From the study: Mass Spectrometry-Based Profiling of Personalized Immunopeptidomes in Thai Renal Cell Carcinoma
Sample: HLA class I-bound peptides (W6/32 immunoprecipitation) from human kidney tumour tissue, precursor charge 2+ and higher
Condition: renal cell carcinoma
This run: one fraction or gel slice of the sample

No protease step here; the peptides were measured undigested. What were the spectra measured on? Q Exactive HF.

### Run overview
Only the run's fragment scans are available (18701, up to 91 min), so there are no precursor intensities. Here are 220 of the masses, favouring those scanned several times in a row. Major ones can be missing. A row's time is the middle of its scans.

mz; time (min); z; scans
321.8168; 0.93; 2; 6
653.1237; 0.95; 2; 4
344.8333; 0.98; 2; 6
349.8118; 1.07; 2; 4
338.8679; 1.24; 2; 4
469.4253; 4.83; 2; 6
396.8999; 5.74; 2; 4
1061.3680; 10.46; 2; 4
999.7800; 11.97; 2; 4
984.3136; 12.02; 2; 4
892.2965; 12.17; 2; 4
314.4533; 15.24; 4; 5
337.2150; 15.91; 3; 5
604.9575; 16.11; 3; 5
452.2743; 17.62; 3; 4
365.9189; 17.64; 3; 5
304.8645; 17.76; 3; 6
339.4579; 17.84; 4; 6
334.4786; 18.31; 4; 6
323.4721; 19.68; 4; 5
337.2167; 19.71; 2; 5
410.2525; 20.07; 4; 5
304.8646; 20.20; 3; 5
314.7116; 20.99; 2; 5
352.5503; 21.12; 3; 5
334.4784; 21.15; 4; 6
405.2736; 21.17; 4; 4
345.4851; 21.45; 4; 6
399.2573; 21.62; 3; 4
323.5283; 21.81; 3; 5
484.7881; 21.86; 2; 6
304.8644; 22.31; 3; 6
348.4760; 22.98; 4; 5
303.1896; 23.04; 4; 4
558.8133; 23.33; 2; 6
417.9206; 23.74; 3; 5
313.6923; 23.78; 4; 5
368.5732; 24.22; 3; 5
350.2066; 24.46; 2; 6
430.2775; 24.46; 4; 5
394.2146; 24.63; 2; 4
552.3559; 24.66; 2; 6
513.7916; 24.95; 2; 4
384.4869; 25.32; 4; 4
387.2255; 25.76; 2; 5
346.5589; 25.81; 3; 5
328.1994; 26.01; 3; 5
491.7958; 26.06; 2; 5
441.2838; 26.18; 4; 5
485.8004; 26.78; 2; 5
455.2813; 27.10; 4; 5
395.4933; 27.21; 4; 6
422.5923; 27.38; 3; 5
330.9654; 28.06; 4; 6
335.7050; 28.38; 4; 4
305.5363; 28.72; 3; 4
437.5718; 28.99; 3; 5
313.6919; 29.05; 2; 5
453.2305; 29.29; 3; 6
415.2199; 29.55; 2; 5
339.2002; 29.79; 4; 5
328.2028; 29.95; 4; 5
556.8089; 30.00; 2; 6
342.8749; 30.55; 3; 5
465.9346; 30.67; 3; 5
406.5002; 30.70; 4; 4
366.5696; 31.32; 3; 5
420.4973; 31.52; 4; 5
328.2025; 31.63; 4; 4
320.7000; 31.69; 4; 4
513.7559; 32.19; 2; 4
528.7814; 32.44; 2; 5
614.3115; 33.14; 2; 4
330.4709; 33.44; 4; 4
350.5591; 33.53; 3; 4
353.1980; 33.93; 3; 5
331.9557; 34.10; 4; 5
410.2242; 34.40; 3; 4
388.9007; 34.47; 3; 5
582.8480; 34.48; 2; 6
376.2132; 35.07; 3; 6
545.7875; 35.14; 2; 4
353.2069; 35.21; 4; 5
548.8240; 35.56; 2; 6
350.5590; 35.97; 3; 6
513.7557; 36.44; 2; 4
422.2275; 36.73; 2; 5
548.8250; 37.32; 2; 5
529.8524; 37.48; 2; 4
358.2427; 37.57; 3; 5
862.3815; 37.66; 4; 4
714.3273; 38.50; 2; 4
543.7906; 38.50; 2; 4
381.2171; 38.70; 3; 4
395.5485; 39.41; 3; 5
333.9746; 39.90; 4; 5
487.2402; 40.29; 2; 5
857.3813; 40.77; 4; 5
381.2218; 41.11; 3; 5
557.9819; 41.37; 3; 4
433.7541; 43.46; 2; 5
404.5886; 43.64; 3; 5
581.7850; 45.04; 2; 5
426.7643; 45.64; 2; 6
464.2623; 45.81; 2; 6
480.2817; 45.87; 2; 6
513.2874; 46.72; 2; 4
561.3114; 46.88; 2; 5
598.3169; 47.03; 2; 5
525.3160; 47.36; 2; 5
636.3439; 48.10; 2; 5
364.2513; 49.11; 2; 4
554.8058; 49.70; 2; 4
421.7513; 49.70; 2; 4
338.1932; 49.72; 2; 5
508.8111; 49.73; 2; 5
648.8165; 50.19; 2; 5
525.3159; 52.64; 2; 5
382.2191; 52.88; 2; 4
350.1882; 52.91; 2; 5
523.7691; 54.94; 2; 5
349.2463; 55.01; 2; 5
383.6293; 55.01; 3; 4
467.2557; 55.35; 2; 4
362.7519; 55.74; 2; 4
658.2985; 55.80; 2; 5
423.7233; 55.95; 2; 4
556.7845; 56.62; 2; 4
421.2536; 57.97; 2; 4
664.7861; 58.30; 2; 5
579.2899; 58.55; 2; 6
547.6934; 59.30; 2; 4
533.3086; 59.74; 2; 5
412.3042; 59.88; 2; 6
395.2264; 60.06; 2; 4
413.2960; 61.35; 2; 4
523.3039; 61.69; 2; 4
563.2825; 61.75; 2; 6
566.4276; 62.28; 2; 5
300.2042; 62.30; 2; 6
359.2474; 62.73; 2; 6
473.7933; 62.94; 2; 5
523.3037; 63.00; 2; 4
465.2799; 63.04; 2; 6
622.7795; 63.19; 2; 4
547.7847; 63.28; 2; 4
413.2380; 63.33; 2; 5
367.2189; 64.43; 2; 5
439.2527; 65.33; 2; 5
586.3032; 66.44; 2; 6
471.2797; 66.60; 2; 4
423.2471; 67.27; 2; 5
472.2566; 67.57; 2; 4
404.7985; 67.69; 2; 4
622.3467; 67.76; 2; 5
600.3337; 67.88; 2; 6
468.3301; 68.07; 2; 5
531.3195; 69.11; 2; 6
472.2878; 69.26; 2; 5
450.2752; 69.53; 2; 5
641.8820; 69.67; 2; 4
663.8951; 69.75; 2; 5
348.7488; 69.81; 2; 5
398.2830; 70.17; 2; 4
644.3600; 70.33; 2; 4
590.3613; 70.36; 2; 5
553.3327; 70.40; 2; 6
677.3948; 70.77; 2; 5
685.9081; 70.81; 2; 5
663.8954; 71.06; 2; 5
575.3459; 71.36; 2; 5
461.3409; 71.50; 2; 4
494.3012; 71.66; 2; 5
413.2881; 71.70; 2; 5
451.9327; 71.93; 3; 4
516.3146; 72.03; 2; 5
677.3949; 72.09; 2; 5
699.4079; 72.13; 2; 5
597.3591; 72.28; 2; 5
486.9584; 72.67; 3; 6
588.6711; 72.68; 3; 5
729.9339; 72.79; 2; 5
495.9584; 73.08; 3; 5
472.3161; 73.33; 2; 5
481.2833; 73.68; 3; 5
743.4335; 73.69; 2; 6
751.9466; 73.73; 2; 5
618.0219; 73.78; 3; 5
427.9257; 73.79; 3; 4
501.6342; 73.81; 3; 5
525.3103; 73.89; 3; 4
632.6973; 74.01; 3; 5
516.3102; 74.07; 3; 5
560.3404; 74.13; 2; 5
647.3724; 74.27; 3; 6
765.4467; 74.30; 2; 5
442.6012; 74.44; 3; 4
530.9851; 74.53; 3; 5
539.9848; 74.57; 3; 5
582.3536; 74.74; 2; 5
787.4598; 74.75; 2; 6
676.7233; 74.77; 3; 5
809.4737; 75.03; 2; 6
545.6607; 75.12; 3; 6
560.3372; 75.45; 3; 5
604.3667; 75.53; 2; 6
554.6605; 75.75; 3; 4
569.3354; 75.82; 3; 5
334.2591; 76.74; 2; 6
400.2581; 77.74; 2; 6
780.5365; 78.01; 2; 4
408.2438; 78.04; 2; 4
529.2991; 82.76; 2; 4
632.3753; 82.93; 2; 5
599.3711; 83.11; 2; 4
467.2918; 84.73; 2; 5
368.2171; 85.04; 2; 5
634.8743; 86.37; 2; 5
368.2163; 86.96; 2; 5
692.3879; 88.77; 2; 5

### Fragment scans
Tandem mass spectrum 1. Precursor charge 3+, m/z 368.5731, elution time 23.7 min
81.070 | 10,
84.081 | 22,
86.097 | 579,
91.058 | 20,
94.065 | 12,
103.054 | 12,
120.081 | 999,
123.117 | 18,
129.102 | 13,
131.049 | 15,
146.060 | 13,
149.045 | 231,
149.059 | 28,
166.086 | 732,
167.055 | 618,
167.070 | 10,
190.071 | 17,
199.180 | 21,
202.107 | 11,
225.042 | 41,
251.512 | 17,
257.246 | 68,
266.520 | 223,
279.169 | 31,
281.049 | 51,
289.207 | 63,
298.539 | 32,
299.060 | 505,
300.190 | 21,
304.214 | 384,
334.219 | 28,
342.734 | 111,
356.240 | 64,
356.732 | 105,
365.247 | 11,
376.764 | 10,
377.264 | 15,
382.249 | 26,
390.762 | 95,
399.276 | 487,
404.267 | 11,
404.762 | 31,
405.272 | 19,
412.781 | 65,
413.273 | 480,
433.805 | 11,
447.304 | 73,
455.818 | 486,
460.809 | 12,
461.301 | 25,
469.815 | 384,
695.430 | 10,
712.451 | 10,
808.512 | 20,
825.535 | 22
Interpretation: RTRKGILLF (high, 99%)
Peaks accounted for:
166.09: y1 +F
279.17: y2 +L
300.19: b5(2+)
712.45: b6 +I
356.73: b6(2+)
825.54: b7 +L
413.27: b7(2+)
469.82: b8(2+) +L
695.43: b6-NH3
808.51: b7-NH3
404.27: b7-H2O(2+)
404.76: b7-NH3(2+)
460.81: b8-H2O(2+)
461.30: b8-NH3(2+)
84.08: Imm-K-NH3
86.10: Imm-L/I
120.08: Imm-F

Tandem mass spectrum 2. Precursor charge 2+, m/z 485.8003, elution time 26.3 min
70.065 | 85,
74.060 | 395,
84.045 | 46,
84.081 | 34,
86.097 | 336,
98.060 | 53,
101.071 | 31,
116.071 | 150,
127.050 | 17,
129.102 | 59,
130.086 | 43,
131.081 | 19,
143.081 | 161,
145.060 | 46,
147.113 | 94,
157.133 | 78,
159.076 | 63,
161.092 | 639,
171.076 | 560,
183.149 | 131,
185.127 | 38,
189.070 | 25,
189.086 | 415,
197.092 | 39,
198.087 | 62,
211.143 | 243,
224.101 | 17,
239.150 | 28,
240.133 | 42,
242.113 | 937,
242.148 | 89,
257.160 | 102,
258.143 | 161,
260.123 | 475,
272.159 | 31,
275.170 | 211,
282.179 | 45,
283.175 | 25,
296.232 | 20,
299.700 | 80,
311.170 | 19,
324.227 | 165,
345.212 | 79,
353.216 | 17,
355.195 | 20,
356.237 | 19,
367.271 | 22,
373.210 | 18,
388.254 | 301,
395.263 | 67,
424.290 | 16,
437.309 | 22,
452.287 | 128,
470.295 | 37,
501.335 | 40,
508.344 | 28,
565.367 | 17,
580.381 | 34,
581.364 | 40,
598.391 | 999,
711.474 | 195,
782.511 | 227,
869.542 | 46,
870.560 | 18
Interpretation: TSALPIIQK (high, 99%)
Peaks accounted for:
147.11: y1 +K
275.17: y2 +Q
388.25: y3 +I
501.34: y4 +I
598.39: y5 +P
299.70: y5(2+)
711.47: y6 +L
356.24: y6(2+)
782.51: y7 +A
869.54: y8 +S
189.09: b2 +TS
260.12: b3 +A
373.21: b4 +L
129.10: y1-H2O
130.09: y1-NH3
257.16: y2-H2O
258.14: y2-NH3
581.36: y5-NH3
171.08: b2-H2O
242.11: b3-H2O
355.20: b4-H2O
74.06: a1
161.09: a2
345.21: a4
131.08: SA-CO internal
157.13: AL-CO internal
159.08: SA internal
183.15: LP-CO internal
185.13: AL internal
211.14: LP internal
242.15: IQ internal
272.16: SAL internal
282.18: ALP internal
324.23: LPI internal
395.26: ALPI internal
437.31: LPII internal
452.29: PIIQ internal
70.07: Imm-P
84.05: Imm-Q-NH3
84.08: Imm-K-NH3
86.10: Imm-L/I
101.07: Imm-Q

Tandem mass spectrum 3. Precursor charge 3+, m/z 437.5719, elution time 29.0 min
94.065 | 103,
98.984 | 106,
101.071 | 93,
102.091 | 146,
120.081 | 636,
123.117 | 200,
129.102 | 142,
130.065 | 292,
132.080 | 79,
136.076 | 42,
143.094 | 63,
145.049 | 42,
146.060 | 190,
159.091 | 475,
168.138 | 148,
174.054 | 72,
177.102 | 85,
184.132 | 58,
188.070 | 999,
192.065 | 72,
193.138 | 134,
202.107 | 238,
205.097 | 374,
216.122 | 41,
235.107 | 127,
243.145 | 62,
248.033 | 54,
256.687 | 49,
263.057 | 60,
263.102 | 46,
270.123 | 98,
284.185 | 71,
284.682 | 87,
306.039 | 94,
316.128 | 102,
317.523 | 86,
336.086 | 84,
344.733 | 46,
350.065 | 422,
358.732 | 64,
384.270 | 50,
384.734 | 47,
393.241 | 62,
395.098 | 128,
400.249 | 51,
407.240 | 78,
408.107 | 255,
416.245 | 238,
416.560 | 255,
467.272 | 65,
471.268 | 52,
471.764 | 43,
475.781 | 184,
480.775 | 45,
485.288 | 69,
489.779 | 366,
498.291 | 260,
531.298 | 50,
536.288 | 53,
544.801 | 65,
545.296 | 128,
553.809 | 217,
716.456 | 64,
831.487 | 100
Interpretation: RVKKGFDFQW (high, 99%)
Peaks accounted for:
205.10: y1 +W
384.27: b3 +RVK
256.69: b4(2+) +K
716.46: b6 +GF
358.73: b6(2+)
831.49: b7 +D
416.25: b7(2+)
489.78: b8(2+) +F
553.81: b9(2+) +Q
316.13: y2-NH3
120.08: b2-NH3(2+)
407.24: b7-H2O(2+)
480.78: b8-H2O(2+)
544.80: b9-H2O(2+)
545.30: b9-NH3(2+)
101.07: Imm-Q
159.09: Imm-W

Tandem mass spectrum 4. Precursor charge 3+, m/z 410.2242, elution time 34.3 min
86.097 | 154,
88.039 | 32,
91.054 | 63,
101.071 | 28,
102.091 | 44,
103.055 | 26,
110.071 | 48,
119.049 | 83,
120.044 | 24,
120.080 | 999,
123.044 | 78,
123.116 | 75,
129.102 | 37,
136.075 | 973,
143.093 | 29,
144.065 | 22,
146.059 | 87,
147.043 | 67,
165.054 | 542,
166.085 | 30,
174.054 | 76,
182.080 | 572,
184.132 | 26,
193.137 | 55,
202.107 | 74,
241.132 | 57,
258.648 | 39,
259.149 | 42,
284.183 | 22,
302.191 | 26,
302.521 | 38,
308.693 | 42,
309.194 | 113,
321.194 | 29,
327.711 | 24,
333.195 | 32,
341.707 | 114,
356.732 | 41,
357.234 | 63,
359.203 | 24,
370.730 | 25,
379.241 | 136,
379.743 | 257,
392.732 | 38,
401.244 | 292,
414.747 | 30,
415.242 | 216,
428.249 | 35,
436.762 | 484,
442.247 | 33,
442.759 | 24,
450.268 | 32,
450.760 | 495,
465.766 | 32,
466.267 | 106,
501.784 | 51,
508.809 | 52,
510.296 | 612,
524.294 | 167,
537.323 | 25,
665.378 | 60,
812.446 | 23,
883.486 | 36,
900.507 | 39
Interpretation: RQRLQFAFY (high, 99%)
Peaks accounted for:
182.08: y1 +Y
341.71: b5(2+)
415.24: b6(2+) +F
900.51: b7 +A
450.76: b7(2+)
524.29: b8(2+) +F
537.32: b4-NH3
665.38: b5-NH3
333.20: b5-NH3(2+)
812.45: b6-NH3
883.49: b7-NH3
442.25: b7-NH3(2+)
86.10: Imm-L/I
101.07: Imm-Q
120.08: Imm-F
136.08: Imm-Y

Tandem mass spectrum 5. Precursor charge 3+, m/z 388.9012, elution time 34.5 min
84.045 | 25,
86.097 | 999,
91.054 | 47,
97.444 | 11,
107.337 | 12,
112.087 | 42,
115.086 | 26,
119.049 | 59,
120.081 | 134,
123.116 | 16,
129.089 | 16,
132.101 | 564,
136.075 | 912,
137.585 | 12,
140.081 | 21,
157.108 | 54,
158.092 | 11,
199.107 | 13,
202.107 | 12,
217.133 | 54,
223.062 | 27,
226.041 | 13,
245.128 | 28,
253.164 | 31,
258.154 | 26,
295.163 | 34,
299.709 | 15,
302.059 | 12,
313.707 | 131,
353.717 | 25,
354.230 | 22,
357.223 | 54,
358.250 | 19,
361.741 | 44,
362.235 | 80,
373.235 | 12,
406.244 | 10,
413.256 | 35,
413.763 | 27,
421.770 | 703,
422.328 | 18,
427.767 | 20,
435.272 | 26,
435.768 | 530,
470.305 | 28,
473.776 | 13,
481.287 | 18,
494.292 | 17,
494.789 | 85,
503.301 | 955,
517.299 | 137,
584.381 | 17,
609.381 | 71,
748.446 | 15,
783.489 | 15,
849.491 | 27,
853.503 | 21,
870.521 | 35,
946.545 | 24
Interpretation: RTVIRPFYL (high, 99%)
Peaks accounted for:
132.10: y1 +L
295.16: y2 +Y
258.15: b2 +RT
357.22: b3 +V
470.31: b4 +I
313.71: b5(2+) +R
362.24: b6(2+) +P
870.52: b7 +F
435.77: b7(2+)
517.30: b8(2+) +Y
609.38: b5-NH3
353.72: b6-NH3(2+)
853.50: b7-NH3
217.13: PF-CO internal
245.13: PF internal
86.10: Imm-L/I
112.09: Imm-R-NH3
120.08: Imm-F
136.08: Imm-Y

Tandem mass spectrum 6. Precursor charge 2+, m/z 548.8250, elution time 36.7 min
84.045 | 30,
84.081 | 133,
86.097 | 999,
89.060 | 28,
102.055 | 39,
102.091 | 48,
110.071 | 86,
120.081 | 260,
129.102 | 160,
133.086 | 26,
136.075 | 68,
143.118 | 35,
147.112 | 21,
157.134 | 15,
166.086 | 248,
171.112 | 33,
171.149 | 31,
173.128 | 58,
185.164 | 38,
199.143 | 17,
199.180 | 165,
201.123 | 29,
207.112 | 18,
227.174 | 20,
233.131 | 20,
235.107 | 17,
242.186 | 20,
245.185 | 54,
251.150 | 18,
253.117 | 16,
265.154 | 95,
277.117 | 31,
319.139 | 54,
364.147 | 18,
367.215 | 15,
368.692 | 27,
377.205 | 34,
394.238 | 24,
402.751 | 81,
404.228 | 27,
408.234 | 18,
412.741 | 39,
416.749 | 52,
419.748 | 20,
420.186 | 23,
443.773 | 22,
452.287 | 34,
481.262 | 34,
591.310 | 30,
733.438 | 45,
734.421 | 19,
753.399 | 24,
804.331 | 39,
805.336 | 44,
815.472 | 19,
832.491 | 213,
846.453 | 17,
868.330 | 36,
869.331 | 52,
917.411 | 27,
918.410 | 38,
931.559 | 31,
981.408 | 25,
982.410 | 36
Interpretation: KIKSFEVVF (fairly high, 95%)
Peaks accounted for:
166.09: y1 +F
265.15: y2 +V
242.19: b2 +KI
367.22: b6(2+)
832.49: b7 +V
416.75: b7(2+)
931.56: b8 +V
815.47: b7-NH3
408.23: b7-NH3(2+)
171.15: VV-CO internal
199.14: VV internal
207.11: SF-CO internal
235.11: SF internal
277.12: FE internal
364.15: SFE internal
84.05: Imm-E-H2O
84.08: Imm-K-NH3
86.10: Imm-L/I
102.06: Imm-E
120.08: Imm-F

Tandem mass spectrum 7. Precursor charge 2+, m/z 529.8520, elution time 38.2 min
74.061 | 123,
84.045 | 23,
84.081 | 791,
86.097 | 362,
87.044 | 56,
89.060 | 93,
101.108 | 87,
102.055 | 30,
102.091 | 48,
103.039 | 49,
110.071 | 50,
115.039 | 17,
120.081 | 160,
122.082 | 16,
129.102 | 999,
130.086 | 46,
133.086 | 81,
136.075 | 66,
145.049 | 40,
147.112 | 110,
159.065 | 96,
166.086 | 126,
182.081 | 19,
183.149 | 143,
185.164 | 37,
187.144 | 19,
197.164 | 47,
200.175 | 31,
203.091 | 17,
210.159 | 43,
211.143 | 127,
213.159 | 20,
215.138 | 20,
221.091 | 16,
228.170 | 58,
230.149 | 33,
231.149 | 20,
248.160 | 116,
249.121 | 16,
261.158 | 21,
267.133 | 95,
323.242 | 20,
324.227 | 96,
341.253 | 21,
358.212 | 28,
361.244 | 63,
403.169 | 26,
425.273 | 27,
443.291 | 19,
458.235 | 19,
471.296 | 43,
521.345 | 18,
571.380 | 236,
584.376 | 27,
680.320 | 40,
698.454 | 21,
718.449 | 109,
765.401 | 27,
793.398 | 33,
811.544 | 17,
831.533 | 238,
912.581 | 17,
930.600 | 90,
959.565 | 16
Interpretation: KVLFPLLTK (high, 99%)
Peaks accounted for:
147.11: y1 +K
248.16: y2 +T
361.24: y3 +L
571.38: y5 +PL
718.45: y6 +F
831.53: y7 +L
930.60: y8 +V
228.17: b2 +KV
341.25: b3 +L
698.45: b6 +FPL
811.54: b7 +L
912.58: b8 +T
129.10: y1-H2O
130.09: y1-NH3
230.15: y2-H2O
210.16: b2-H2O
211.14: b2-NH3
323.24: b3-H2O
324.23: b3-NH3
471.30: b4-NH3
101.11: a1
200.18: a2
358.21: LFP internal
425.27: PLLT internal
74.06: Imm-T
84.08: Imm-K-NH3
86.10: Imm-L/I
120.08: Imm-F

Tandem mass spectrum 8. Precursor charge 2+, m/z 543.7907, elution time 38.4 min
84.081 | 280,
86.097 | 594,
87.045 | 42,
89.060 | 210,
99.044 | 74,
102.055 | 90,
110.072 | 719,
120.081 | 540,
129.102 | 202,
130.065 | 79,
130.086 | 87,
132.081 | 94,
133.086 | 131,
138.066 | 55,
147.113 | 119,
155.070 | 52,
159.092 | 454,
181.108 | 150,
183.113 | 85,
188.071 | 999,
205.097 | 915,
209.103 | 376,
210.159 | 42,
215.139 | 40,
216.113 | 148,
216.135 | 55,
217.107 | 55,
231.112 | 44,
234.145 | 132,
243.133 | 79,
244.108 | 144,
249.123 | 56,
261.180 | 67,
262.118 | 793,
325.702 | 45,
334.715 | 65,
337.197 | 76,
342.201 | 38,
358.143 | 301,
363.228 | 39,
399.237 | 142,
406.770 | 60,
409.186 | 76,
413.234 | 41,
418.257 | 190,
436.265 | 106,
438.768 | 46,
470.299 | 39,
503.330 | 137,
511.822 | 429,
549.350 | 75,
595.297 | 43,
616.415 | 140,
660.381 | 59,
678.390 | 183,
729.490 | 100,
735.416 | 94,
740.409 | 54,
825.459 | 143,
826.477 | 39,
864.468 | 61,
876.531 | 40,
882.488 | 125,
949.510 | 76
Interpretation: HAKVLEFGW (high, 99%)
Peaks accounted for:
205.10: y1 +W
262.12: y2 +G
409.19: y3 +F
949.51: y8
209.10: b2 +HA
337.20: b3 +K
436.27: b4 +V
549.35: b5 +L
678.39: b6 +E
825.46: b7 +F
413.23: b7(2+)
882.49: b8 +G
244.11: y2-H2O
418.26: b4-H2O
660.38: b6-H2O
864.47: b8-H2O
181.11: a2
215.14: LE-CO internal
243.13: LE internal
342.20: VLE internal
470.30: KVLE internal
84.08: Imm-K-NH3
86.10: Imm-L/I
102.06: Imm-E
110.07: Imm-H
120.08: Imm-F
159.09: Imm-W

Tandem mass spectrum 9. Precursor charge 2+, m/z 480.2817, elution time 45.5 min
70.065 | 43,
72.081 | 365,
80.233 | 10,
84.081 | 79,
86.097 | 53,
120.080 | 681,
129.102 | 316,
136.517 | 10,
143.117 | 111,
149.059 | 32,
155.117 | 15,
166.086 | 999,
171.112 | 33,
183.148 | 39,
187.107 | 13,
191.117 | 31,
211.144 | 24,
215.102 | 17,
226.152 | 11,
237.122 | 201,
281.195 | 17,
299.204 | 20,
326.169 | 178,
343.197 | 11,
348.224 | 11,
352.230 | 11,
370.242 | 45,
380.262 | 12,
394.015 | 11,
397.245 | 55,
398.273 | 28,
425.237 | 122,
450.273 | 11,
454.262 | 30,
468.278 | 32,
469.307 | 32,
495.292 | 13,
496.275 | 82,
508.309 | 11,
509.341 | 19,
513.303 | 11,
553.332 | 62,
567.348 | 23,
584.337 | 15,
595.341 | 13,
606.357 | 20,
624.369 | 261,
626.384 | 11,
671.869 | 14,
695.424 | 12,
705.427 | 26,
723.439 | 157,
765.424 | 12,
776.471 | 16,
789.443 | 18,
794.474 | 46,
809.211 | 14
Interpretation: GLKPLDVAF (high, 99%)
Peaks accounted for:
166.09: y1 +F
237.12: y2 +A
789.44: y7
171.11: b2 +GL
299.20: b3 +K
509.34: b5 +PL
624.37: b6 +D
723.44: b7 +V
794.47: b8 +A
281.20: b3-H2O
606.36: b6-H2O
705.43: b7-H2O
143.12: a2
183.15: PL-CO internal
187.11: DV-CO internal
211.14: PL internal
215.10: DV internal
226.15: KP internal
326.17: PLD internal
425.24: PLDV internal
454.26: KPLD internal
496.28: PLDVA internal
70.07: Imm-P
72.08: Imm-V
84.08: Imm-K-NH3
86.10: Imm-L/I
120.08: Imm-F

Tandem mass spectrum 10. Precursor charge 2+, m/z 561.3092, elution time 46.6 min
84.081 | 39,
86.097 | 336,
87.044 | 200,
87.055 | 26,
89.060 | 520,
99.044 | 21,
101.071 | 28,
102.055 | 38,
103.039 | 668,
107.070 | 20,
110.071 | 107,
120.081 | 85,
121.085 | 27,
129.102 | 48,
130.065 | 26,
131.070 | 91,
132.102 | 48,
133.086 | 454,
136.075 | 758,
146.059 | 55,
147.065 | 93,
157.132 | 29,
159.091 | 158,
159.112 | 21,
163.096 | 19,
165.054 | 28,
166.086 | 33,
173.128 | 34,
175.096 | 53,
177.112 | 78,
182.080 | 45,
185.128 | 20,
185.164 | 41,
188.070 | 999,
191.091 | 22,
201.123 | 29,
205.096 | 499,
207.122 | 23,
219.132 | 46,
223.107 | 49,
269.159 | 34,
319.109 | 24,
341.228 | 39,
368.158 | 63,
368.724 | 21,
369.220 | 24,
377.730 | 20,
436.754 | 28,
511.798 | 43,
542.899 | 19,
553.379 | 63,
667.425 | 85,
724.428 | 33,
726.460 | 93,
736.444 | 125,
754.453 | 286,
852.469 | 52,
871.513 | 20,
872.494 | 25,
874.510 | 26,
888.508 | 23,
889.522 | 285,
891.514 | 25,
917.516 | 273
Interpretation: ALRVLNSYW (high, 99%)
Peaks accounted for:
205.10: y1 +W
368.16: y2 +Y
185.13: b2 +AL
341.23: b3 +R
553.38: b5 +VL
667.43: b6 +N
754.45: b7 +S
377.73: b7(2+)
917.52: b8 +Y
736.44: b7-H2O
368.72: b7-H2O(2+)
369.22: b7-NH3(2+)
157.13: a2
726.46: a7
889.52: a8
86.10: Imm-L/I
87.06: Imm-N
136.08: Imm-Y
159.09: Imm-W

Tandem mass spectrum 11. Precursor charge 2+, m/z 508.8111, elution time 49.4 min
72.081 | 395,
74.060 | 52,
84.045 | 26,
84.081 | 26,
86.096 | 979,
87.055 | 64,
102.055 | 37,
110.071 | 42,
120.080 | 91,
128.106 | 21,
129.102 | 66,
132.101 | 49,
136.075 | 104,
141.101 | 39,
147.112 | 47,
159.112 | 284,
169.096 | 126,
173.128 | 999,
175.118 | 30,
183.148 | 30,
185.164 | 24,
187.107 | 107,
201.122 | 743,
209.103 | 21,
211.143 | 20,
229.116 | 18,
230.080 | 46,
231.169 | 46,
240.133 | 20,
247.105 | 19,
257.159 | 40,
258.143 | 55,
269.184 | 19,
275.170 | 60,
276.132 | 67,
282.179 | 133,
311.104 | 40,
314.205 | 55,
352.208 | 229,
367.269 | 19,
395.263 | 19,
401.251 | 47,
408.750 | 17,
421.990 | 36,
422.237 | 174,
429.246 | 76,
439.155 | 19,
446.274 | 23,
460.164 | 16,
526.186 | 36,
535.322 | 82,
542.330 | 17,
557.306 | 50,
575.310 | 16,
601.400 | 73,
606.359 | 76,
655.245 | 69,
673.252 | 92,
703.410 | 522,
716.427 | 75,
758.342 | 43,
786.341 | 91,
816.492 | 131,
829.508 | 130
Interpretation: SILPAIFQK (high, 99%)
Peaks accounted for:
147.11: y1 +K
275.17: y2 +Q
422.24: y3 +F
535.32: y4 +I
606.36: y5 +A
703.41: y6 +P
352.21: y6(2+)
816.49: y7 +L
408.75: y7(2+)
201.12: b2 +SI
314.21: b3 +L
129.10: y1-H2O
257.16: y2-H2O
258.14: y2-NH3
173.13: a2
141.10: PA-CO internal
169.10: PA internal
183.15: LP-CO internal
211.14: LP internal
276.13: FQ internal
282.18: LPA internal
395.26: ILPA internal
429.25: PAIF internal
557.31: PAIFQ internal
84.05: Imm-Q-NH3
84.08: Imm-K-NH3
86.10: Imm-L/I
120.08: Imm-F

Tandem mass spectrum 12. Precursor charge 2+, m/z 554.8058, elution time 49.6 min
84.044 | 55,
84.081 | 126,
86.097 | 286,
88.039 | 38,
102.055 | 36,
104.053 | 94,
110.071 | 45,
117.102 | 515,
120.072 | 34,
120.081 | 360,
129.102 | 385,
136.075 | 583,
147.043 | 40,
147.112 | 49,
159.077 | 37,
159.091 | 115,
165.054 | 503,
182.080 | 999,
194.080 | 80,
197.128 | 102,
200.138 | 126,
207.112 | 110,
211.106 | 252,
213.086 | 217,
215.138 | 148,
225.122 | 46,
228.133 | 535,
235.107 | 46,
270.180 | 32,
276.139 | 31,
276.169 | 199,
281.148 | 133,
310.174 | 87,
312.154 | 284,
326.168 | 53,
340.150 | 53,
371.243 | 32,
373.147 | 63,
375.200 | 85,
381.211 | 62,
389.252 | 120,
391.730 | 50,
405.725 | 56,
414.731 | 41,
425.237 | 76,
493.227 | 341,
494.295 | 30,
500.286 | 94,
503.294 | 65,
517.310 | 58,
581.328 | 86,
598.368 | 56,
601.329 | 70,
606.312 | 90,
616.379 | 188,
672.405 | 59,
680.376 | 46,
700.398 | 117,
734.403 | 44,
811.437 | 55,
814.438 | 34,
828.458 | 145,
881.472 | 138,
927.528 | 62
Interpretation: VQFKLPDVY (high, 99%)
Peaks accounted for:
182.08: y1 +Y
281.15: y2 +V
493.23: y4 +PD
606.31: y5 +L
734.40: y6 +K
881.47: y7 +F
228.13: b2 +VQ
375.20: b3 +F
503.29: b4 +K
616.38: b5 +L
828.46: b7 +PD
414.73: b7(2+)
927.53: b8 +V
211.11: b2-NH3
598.37: b5-H2O
811.44: b7-NH3
405.73: b7-H2O(2+)
200.14: a2
213.09: PD internal
276.17: FK internal
312.15: PDV internal
326.17: LPD internal
389.25: FKL internal
425.24: LPDV internal
517.31: QFKL internal
84.04: Imm-Q-NH3
84.08: Imm-K-NH3
86.10: Imm-L/I
88.04: Imm-D
120.08: Imm-F
136.08: Imm-Y

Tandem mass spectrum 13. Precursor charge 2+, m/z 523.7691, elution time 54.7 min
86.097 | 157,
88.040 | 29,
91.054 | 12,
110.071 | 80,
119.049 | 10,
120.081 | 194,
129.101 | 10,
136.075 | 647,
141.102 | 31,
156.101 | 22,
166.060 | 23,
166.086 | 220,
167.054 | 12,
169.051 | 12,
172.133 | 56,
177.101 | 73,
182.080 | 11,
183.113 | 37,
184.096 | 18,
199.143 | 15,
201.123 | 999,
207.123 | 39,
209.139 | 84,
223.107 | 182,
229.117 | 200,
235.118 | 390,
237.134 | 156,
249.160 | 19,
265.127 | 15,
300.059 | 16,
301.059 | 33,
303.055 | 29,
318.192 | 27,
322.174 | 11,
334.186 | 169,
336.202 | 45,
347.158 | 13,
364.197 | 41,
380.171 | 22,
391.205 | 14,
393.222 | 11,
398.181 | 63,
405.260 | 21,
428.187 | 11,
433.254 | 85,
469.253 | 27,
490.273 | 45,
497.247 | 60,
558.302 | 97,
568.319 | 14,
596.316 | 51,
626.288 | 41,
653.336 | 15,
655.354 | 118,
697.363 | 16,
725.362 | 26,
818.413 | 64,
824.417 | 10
Interpretation: DLYPHVVGF (high, 99%)
Peaks accounted for:
166.09: y1 +F
223.11: y2 +G
322.17: y3 +V
558.30: y5 +HV
655.35: y6 +P
818.41: y7 +Y
229.12: b2 +DL
626.29: b5 +YPH
725.36: b6 +V
824.42: b7 +V
88.04: a1
201.12: a2
697.36: a6
199.14: VV internal
207.12: PH-CO internal
209.14: HV-CO internal
235.12: PH internal
237.13: HV internal
334.19: PHV internal
336.20: HVV internal
393.22: HVVG internal
398.18: YPH internal
433.25: PHVV internal
490.27: PHVVG internal
497.25: YPHV internal
86.10: Imm-L/I
110.07: Imm-H
120.08: Imm-F
136.08: Imm-Y

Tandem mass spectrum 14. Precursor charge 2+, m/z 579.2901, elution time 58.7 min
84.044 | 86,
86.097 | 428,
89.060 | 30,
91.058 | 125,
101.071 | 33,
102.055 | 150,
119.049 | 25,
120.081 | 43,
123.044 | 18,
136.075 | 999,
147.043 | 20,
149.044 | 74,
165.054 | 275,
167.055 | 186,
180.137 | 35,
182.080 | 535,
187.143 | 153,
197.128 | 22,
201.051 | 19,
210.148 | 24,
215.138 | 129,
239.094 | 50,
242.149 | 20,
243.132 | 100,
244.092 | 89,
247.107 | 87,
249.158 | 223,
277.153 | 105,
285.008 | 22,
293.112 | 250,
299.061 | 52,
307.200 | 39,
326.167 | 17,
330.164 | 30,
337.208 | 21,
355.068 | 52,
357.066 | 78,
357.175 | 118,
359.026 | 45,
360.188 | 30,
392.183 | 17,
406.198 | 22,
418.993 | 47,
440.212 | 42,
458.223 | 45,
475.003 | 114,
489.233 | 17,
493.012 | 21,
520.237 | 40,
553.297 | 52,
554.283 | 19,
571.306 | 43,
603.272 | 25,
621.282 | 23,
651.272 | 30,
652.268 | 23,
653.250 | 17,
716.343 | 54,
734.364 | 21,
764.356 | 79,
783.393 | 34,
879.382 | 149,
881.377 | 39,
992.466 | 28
Interpretation: TIDQLYLEY (high, 99%)
Peaks accounted for:
182.08: y1 +Y
215.14: b2 +TI
330.16: b3 +D
458.22: b4 +Q
571.31: b5 +L
734.36: b6 +Y
293.11: y2-H2O
406.20: y3-H2O
197.13: b2-H2O
440.21: b4-H2O
553.30: b5-H2O
554.28: b5-NH3
187.14: a2
242.15: QL internal
243.13: LE internal
244.09: DQ internal
249.16: LY-CO internal
277.15: LY internal
357.18: IDQ internal
520.24: DQLY internal
84.04: Imm-E-H2O
86.10: Imm-L/I
101.07: Imm-Q
102.06: Imm-E
136.08: Imm-Y

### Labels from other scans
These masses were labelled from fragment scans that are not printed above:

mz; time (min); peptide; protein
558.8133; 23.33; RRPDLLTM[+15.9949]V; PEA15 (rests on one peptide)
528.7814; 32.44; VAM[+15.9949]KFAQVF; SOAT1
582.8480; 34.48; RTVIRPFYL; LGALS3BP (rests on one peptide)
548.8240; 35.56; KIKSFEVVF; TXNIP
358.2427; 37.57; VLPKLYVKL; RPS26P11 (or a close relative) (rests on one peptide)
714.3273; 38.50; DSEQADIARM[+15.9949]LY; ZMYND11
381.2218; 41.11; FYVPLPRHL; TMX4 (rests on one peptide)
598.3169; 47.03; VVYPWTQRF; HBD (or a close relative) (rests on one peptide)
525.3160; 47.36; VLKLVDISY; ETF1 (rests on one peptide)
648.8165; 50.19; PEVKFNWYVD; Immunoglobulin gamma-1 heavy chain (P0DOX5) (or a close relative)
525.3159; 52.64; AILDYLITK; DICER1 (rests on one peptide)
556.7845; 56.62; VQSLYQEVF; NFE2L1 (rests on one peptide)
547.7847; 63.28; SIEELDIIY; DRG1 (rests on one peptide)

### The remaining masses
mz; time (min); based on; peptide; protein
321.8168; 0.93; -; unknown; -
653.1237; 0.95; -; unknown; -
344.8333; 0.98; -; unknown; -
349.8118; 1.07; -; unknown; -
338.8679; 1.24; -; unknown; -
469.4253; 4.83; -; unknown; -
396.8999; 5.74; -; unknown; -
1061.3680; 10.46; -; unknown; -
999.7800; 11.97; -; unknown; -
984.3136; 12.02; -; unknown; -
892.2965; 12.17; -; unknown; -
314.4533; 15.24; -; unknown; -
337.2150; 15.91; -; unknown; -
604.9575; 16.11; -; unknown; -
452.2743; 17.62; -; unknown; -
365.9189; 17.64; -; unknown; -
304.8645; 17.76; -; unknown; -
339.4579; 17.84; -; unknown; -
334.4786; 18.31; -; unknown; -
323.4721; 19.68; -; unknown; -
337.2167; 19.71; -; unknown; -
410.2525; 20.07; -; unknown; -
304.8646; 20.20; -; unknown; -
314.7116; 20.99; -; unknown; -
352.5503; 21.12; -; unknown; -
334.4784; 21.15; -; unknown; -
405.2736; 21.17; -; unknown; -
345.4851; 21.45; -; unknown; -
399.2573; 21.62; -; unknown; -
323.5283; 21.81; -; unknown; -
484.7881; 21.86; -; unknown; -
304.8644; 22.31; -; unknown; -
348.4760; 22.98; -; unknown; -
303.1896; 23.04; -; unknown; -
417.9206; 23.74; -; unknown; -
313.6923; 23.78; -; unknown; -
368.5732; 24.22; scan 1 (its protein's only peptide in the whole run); RTRKGILLF; PLP2 (rests on one peptide)
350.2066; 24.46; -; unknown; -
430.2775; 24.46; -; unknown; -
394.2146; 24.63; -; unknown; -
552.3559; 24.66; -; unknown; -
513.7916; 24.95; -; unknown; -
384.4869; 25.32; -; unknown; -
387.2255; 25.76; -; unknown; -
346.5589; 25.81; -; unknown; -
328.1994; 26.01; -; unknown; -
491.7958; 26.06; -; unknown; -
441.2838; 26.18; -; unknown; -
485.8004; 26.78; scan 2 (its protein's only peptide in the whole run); TSALPIIQK; PLIN2 (rests on one peptide)
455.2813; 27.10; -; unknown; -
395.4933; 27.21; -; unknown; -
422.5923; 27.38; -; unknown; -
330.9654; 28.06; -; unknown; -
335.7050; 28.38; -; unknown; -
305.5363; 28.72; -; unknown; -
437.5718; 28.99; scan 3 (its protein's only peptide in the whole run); RVKKGFDFQW; UPF1 (rests on one peptide)
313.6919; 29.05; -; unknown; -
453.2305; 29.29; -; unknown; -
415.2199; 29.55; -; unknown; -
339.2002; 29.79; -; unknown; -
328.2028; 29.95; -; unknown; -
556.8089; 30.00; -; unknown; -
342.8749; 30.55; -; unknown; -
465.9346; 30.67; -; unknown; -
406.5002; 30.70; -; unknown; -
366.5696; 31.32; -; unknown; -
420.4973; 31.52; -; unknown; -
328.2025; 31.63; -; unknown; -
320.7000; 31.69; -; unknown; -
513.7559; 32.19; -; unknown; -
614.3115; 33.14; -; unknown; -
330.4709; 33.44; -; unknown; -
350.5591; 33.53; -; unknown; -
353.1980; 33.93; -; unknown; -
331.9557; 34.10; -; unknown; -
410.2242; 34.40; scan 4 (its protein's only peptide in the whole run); RQRLQFAFY; B4GALT5 (rests on one peptide)
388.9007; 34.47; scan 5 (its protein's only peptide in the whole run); RTVIRPFYL; LGALS3BP (rests on one peptide)
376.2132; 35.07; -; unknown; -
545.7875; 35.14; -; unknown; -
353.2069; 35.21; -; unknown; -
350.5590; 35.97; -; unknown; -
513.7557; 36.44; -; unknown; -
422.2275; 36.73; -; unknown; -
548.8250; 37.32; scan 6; KIKSFEVVF; TXNIP
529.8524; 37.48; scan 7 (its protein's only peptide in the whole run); KVLFPLLTK; GBF1 (rests on one peptide)
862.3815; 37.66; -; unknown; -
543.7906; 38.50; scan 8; HAKVLEFGW; TNS1
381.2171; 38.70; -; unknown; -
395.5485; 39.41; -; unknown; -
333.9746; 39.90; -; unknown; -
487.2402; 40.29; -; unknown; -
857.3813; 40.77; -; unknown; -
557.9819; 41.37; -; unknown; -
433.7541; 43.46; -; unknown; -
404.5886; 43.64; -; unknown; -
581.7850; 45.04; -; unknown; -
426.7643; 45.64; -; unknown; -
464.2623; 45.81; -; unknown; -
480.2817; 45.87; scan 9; GLKPLDVAF; SEPTIN2
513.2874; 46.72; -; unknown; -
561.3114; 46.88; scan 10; ALRVLNSYW; RPL15
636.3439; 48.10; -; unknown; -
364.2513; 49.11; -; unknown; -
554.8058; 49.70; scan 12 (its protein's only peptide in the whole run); VQFKLPDVY; DDOST (rests on one peptide)
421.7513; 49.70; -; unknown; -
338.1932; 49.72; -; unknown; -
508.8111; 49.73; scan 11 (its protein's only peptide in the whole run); SILPAIFQK; TMEM41B (rests on one peptide)
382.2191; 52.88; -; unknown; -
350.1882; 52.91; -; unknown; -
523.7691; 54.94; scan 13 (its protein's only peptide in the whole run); DLYPHVVGF; ARHGAP1 (rests on one peptide)
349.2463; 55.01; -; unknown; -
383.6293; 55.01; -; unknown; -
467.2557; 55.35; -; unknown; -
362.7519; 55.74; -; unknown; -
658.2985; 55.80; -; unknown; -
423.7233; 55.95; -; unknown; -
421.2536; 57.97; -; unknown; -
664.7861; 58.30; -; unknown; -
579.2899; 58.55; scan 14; TIDQLYLEY; ACTN1
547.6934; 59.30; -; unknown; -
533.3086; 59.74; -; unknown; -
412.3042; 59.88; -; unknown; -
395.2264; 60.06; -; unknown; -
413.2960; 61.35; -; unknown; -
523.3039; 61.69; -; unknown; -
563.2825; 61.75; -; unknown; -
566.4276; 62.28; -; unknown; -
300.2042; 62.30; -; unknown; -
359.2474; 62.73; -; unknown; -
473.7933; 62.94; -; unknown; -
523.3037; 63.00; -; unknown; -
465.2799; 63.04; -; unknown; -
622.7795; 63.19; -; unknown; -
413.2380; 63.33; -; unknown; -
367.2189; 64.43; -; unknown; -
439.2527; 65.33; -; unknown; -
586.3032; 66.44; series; likely a PEG-type polymer or detergent, one of a series 44.026 Da apart in neutral mass; -
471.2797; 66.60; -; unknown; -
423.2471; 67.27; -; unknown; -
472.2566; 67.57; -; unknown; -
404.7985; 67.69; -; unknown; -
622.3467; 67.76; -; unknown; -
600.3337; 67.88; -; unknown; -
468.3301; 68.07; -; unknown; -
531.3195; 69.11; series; likely a PEG-type polymer or detergent, one of a series 44.026 Da apart in neutral mass; -
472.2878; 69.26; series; likely a PEG-type polymer or detergent, one of a series 44.026 Da apart in neutral mass; -
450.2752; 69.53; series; likely a PEG-type polymer or detergent, one of a series 44.026 Da apart in neutral mass; -
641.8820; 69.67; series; likely a PEG-type polymer or detergent, one of a series 44.026 Da apart in neutral mass; -
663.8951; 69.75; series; likely a PEG-type polymer or detergent, one of a series 44.026 Da apart in neutral mass; -
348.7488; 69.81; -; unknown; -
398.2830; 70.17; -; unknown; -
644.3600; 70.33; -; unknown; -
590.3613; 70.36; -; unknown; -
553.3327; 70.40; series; likely a PEG-type polymer or detergent, one of a series 44.026 Da apart in neutral mass; -
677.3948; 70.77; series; likely a PEG-type polymer or detergent, one of a series 44.026 Da apart in neutral mass; -
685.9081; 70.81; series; likely a PEG-type polymer or detergent, one of a series 44.026 Da apart in neutral mass; -
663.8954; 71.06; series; likely a PEG-type polymer or detergent, one of a series 44.026 Da apart in neutral mass; -
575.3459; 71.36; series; likely a PEG-type polymer or detergent, one of a series 44.026 Da apart in neutral mass; -
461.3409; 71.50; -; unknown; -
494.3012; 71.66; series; likely a PEG-type polymer or detergent, one of a series 44.026 Da apart in neutral mass; -
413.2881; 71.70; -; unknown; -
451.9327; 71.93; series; likely a PEG-type polymer or detergent, one of a series 44.026 Da apart in neutral mass; -
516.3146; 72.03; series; likely a PEG-type polymer or detergent, one of a series 44.026 Da apart in neutral mass; -
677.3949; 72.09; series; likely a PEG-type polymer or detergent, one of a series 44.026 Da apart in neutral mass; -
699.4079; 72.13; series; likely a PEG-type polymer or detergent, one of a series 44.026 Da apart in neutral mass; -
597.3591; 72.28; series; likely a PEG-type polymer or detergent, one of a series 44.026 Da apart in neutral mass; -
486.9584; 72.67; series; likely a PEG-type polymer or detergent, one of a series 44.026 Da apart in neutral mass; -
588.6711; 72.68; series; likely a PEG-type polymer or detergent, one of a series 44.026 Da apart in neutral mass; -
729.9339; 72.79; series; likely a PEG-type polymer or detergent, one of a series 44.026 Da apart in neutral mass; -
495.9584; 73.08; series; likely a PEG-type polymer or detergent, one of a series 44.026 Da apart in neutral mass; -
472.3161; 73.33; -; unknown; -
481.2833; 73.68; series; likely a PEG-type polymer or detergent, one of a series 44.026 Da apart in neutral mass; -
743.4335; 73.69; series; likely a PEG-type polymer or detergent, one of a series 44.026 Da apart in neutral mass; -
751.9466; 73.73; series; likely a PEG-type polymer or detergent, one of a series 44.026 Da apart in neutral mass; -
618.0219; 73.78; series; likely a PEG-type polymer or detergent, one of a series 44.026 Da apart in neutral mass; -
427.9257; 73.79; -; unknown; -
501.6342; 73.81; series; likely a PEG-type polymer or detergent, one of a series 44.026 Da apart in neutral mass; -
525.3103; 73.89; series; likely a PEG-type polymer or detergent, one of a series 44.026 Da apart in neutral mass; -
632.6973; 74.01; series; likely a PEG-type polymer or detergent, one of a series 44.026 Da apart in neutral mass; -
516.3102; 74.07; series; likely a PEG-type polymer or detergent, one of a series 44.026 Da apart in neutral mass; -
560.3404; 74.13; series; likely a PEG-type polymer or detergent, one of a series 44.026 Da apart in neutral mass; -
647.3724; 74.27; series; likely a PEG-type polymer or detergent, one of a series 44.026 Da apart in neutral mass; -
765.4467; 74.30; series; likely a PEG-type polymer or detergent, one of a series 44.026 Da apart in neutral mass; -
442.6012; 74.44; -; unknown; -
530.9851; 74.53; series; likely a PEG-type polymer or detergent, one of a series 44.026 Da apart in neutral mass; -
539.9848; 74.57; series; likely a PEG-type polymer or detergent, one of a series 44.026 Da apart in neutral mass; -
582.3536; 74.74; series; likely a PEG-type polymer or detergent, one of a series 44.026 Da apart in neutral mass; -
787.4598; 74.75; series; likely a PEG-type polymer or detergent, one of a series 44.026 Da apart in neutral mass; -
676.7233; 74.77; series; likely a PEG-type polymer or detergent, one of a series 44.026 Da apart in neutral mass; -
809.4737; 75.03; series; likely a PEG-type polymer or detergent, one of a series 44.026 Da apart in neutral mass; -
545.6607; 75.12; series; likely a PEG-type polymer or detergent, one of a series 44.026 Da apart in neutral mass; -
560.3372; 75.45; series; likely a PEG-type polymer or detergent, one of a series 44.026 Da apart in neutral mass; -
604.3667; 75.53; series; likely a PEG-type polymer or detergent, one of a series 44.026 Da apart in neutral mass; -
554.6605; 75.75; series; likely a PEG-type polymer or detergent, one of a series 44.026 Da apart in neutral mass; -
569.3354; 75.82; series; likely a PEG-type polymer or detergent, one of a series 44.026 Da apart in neutral mass; -
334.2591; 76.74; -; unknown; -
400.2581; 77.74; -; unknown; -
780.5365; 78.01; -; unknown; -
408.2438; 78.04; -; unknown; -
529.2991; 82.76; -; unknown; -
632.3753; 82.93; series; likely a PEG-type polymer or detergent, one of a series 44.026 Da apart in neutral mass; -
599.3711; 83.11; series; likely a PEG-type polymer or detergent, one of a series 44.026 Da apart in neutral mass; -
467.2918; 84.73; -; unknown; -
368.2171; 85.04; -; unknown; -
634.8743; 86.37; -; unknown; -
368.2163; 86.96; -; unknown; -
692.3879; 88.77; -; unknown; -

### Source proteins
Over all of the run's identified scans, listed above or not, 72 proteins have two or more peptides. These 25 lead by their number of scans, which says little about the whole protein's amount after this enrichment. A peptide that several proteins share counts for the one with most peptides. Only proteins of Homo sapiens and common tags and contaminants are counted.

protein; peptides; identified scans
Thioredoxin-interacting protein (TXNIP, Q9H3M7); 2; 25
Putative stereocilin-like protein (STRCP1, A6NGW2) (or a close relative); 3; 15
Histone H4 (H4C1, P62805); 2; 11
Dynein light chain roadblock-type 1 (DYNLRB1, Q9NP97); 2; 9
Cyclic GMP-AMP phosphodiesterase SMPDL3A (SMPDL3A, Q92484); 2; 8
BOS complex subunit NOMO1 (NOMO1, Q15155) (or a close relative); 2; 8
Filamin-A (FLNA, P21333); 2; 8
Sphingolipid delta(4)-desaturase DES1 (DEGS1, O15121); 2; 8
Tubulin beta chain (TUBB, P07437); 2; 8
Signal transducer and activator of transcription 3 (STAT3, P40763); 5; 7
Cytoplasmic dynein 1 heavy chain 1 (DYNC1H1, Q14204); 4; 7
DNA-dependent protein kinase catalytic subunit (PRKDC, P78527); 4; 7
Protein transport protein Sec24C (SEC24C, P53992); 3; 7
Collagen alpha-2(VI) chain (COL6A2, P12110); 3; 6
Complement C3 (C3, P01024); 3; 6
Sterol O-acyltransferase 1 (SOAT1, P35610); 3; 6
E3 ubiquitin-protein ligase RNF213 (RNF213, Q63HN8); 2; 6
Probable ATP-dependent RNA helicase DDX6 (DDX6, P26196); 2; 6
Alpha-actinin-1 (ACTN1, P12814); 2; 6
Cytochrome c oxidase subunit 6A1, mitochondrial (COX6A1, P12074); 3; 5
E3 ubiquitin-protein ligase MARCHF6 (MARCHF6, O60337); 3; 5
Translocating chain-associated membrane protein 1 (TRAM1, Q15629); 3; 5
HLA class I histocompatibility antigen, alpha chain E (HLA-E, P13747); 3; 5
Guanine nucleotide-binding protein G(I)/G(S)/G(T) subunit beta-2 (GNB2, P62879) (or a close relative); 2; 5
Zinc finger MYND domain-containing protein 11 (ZMYND11, Q15326); 2; 5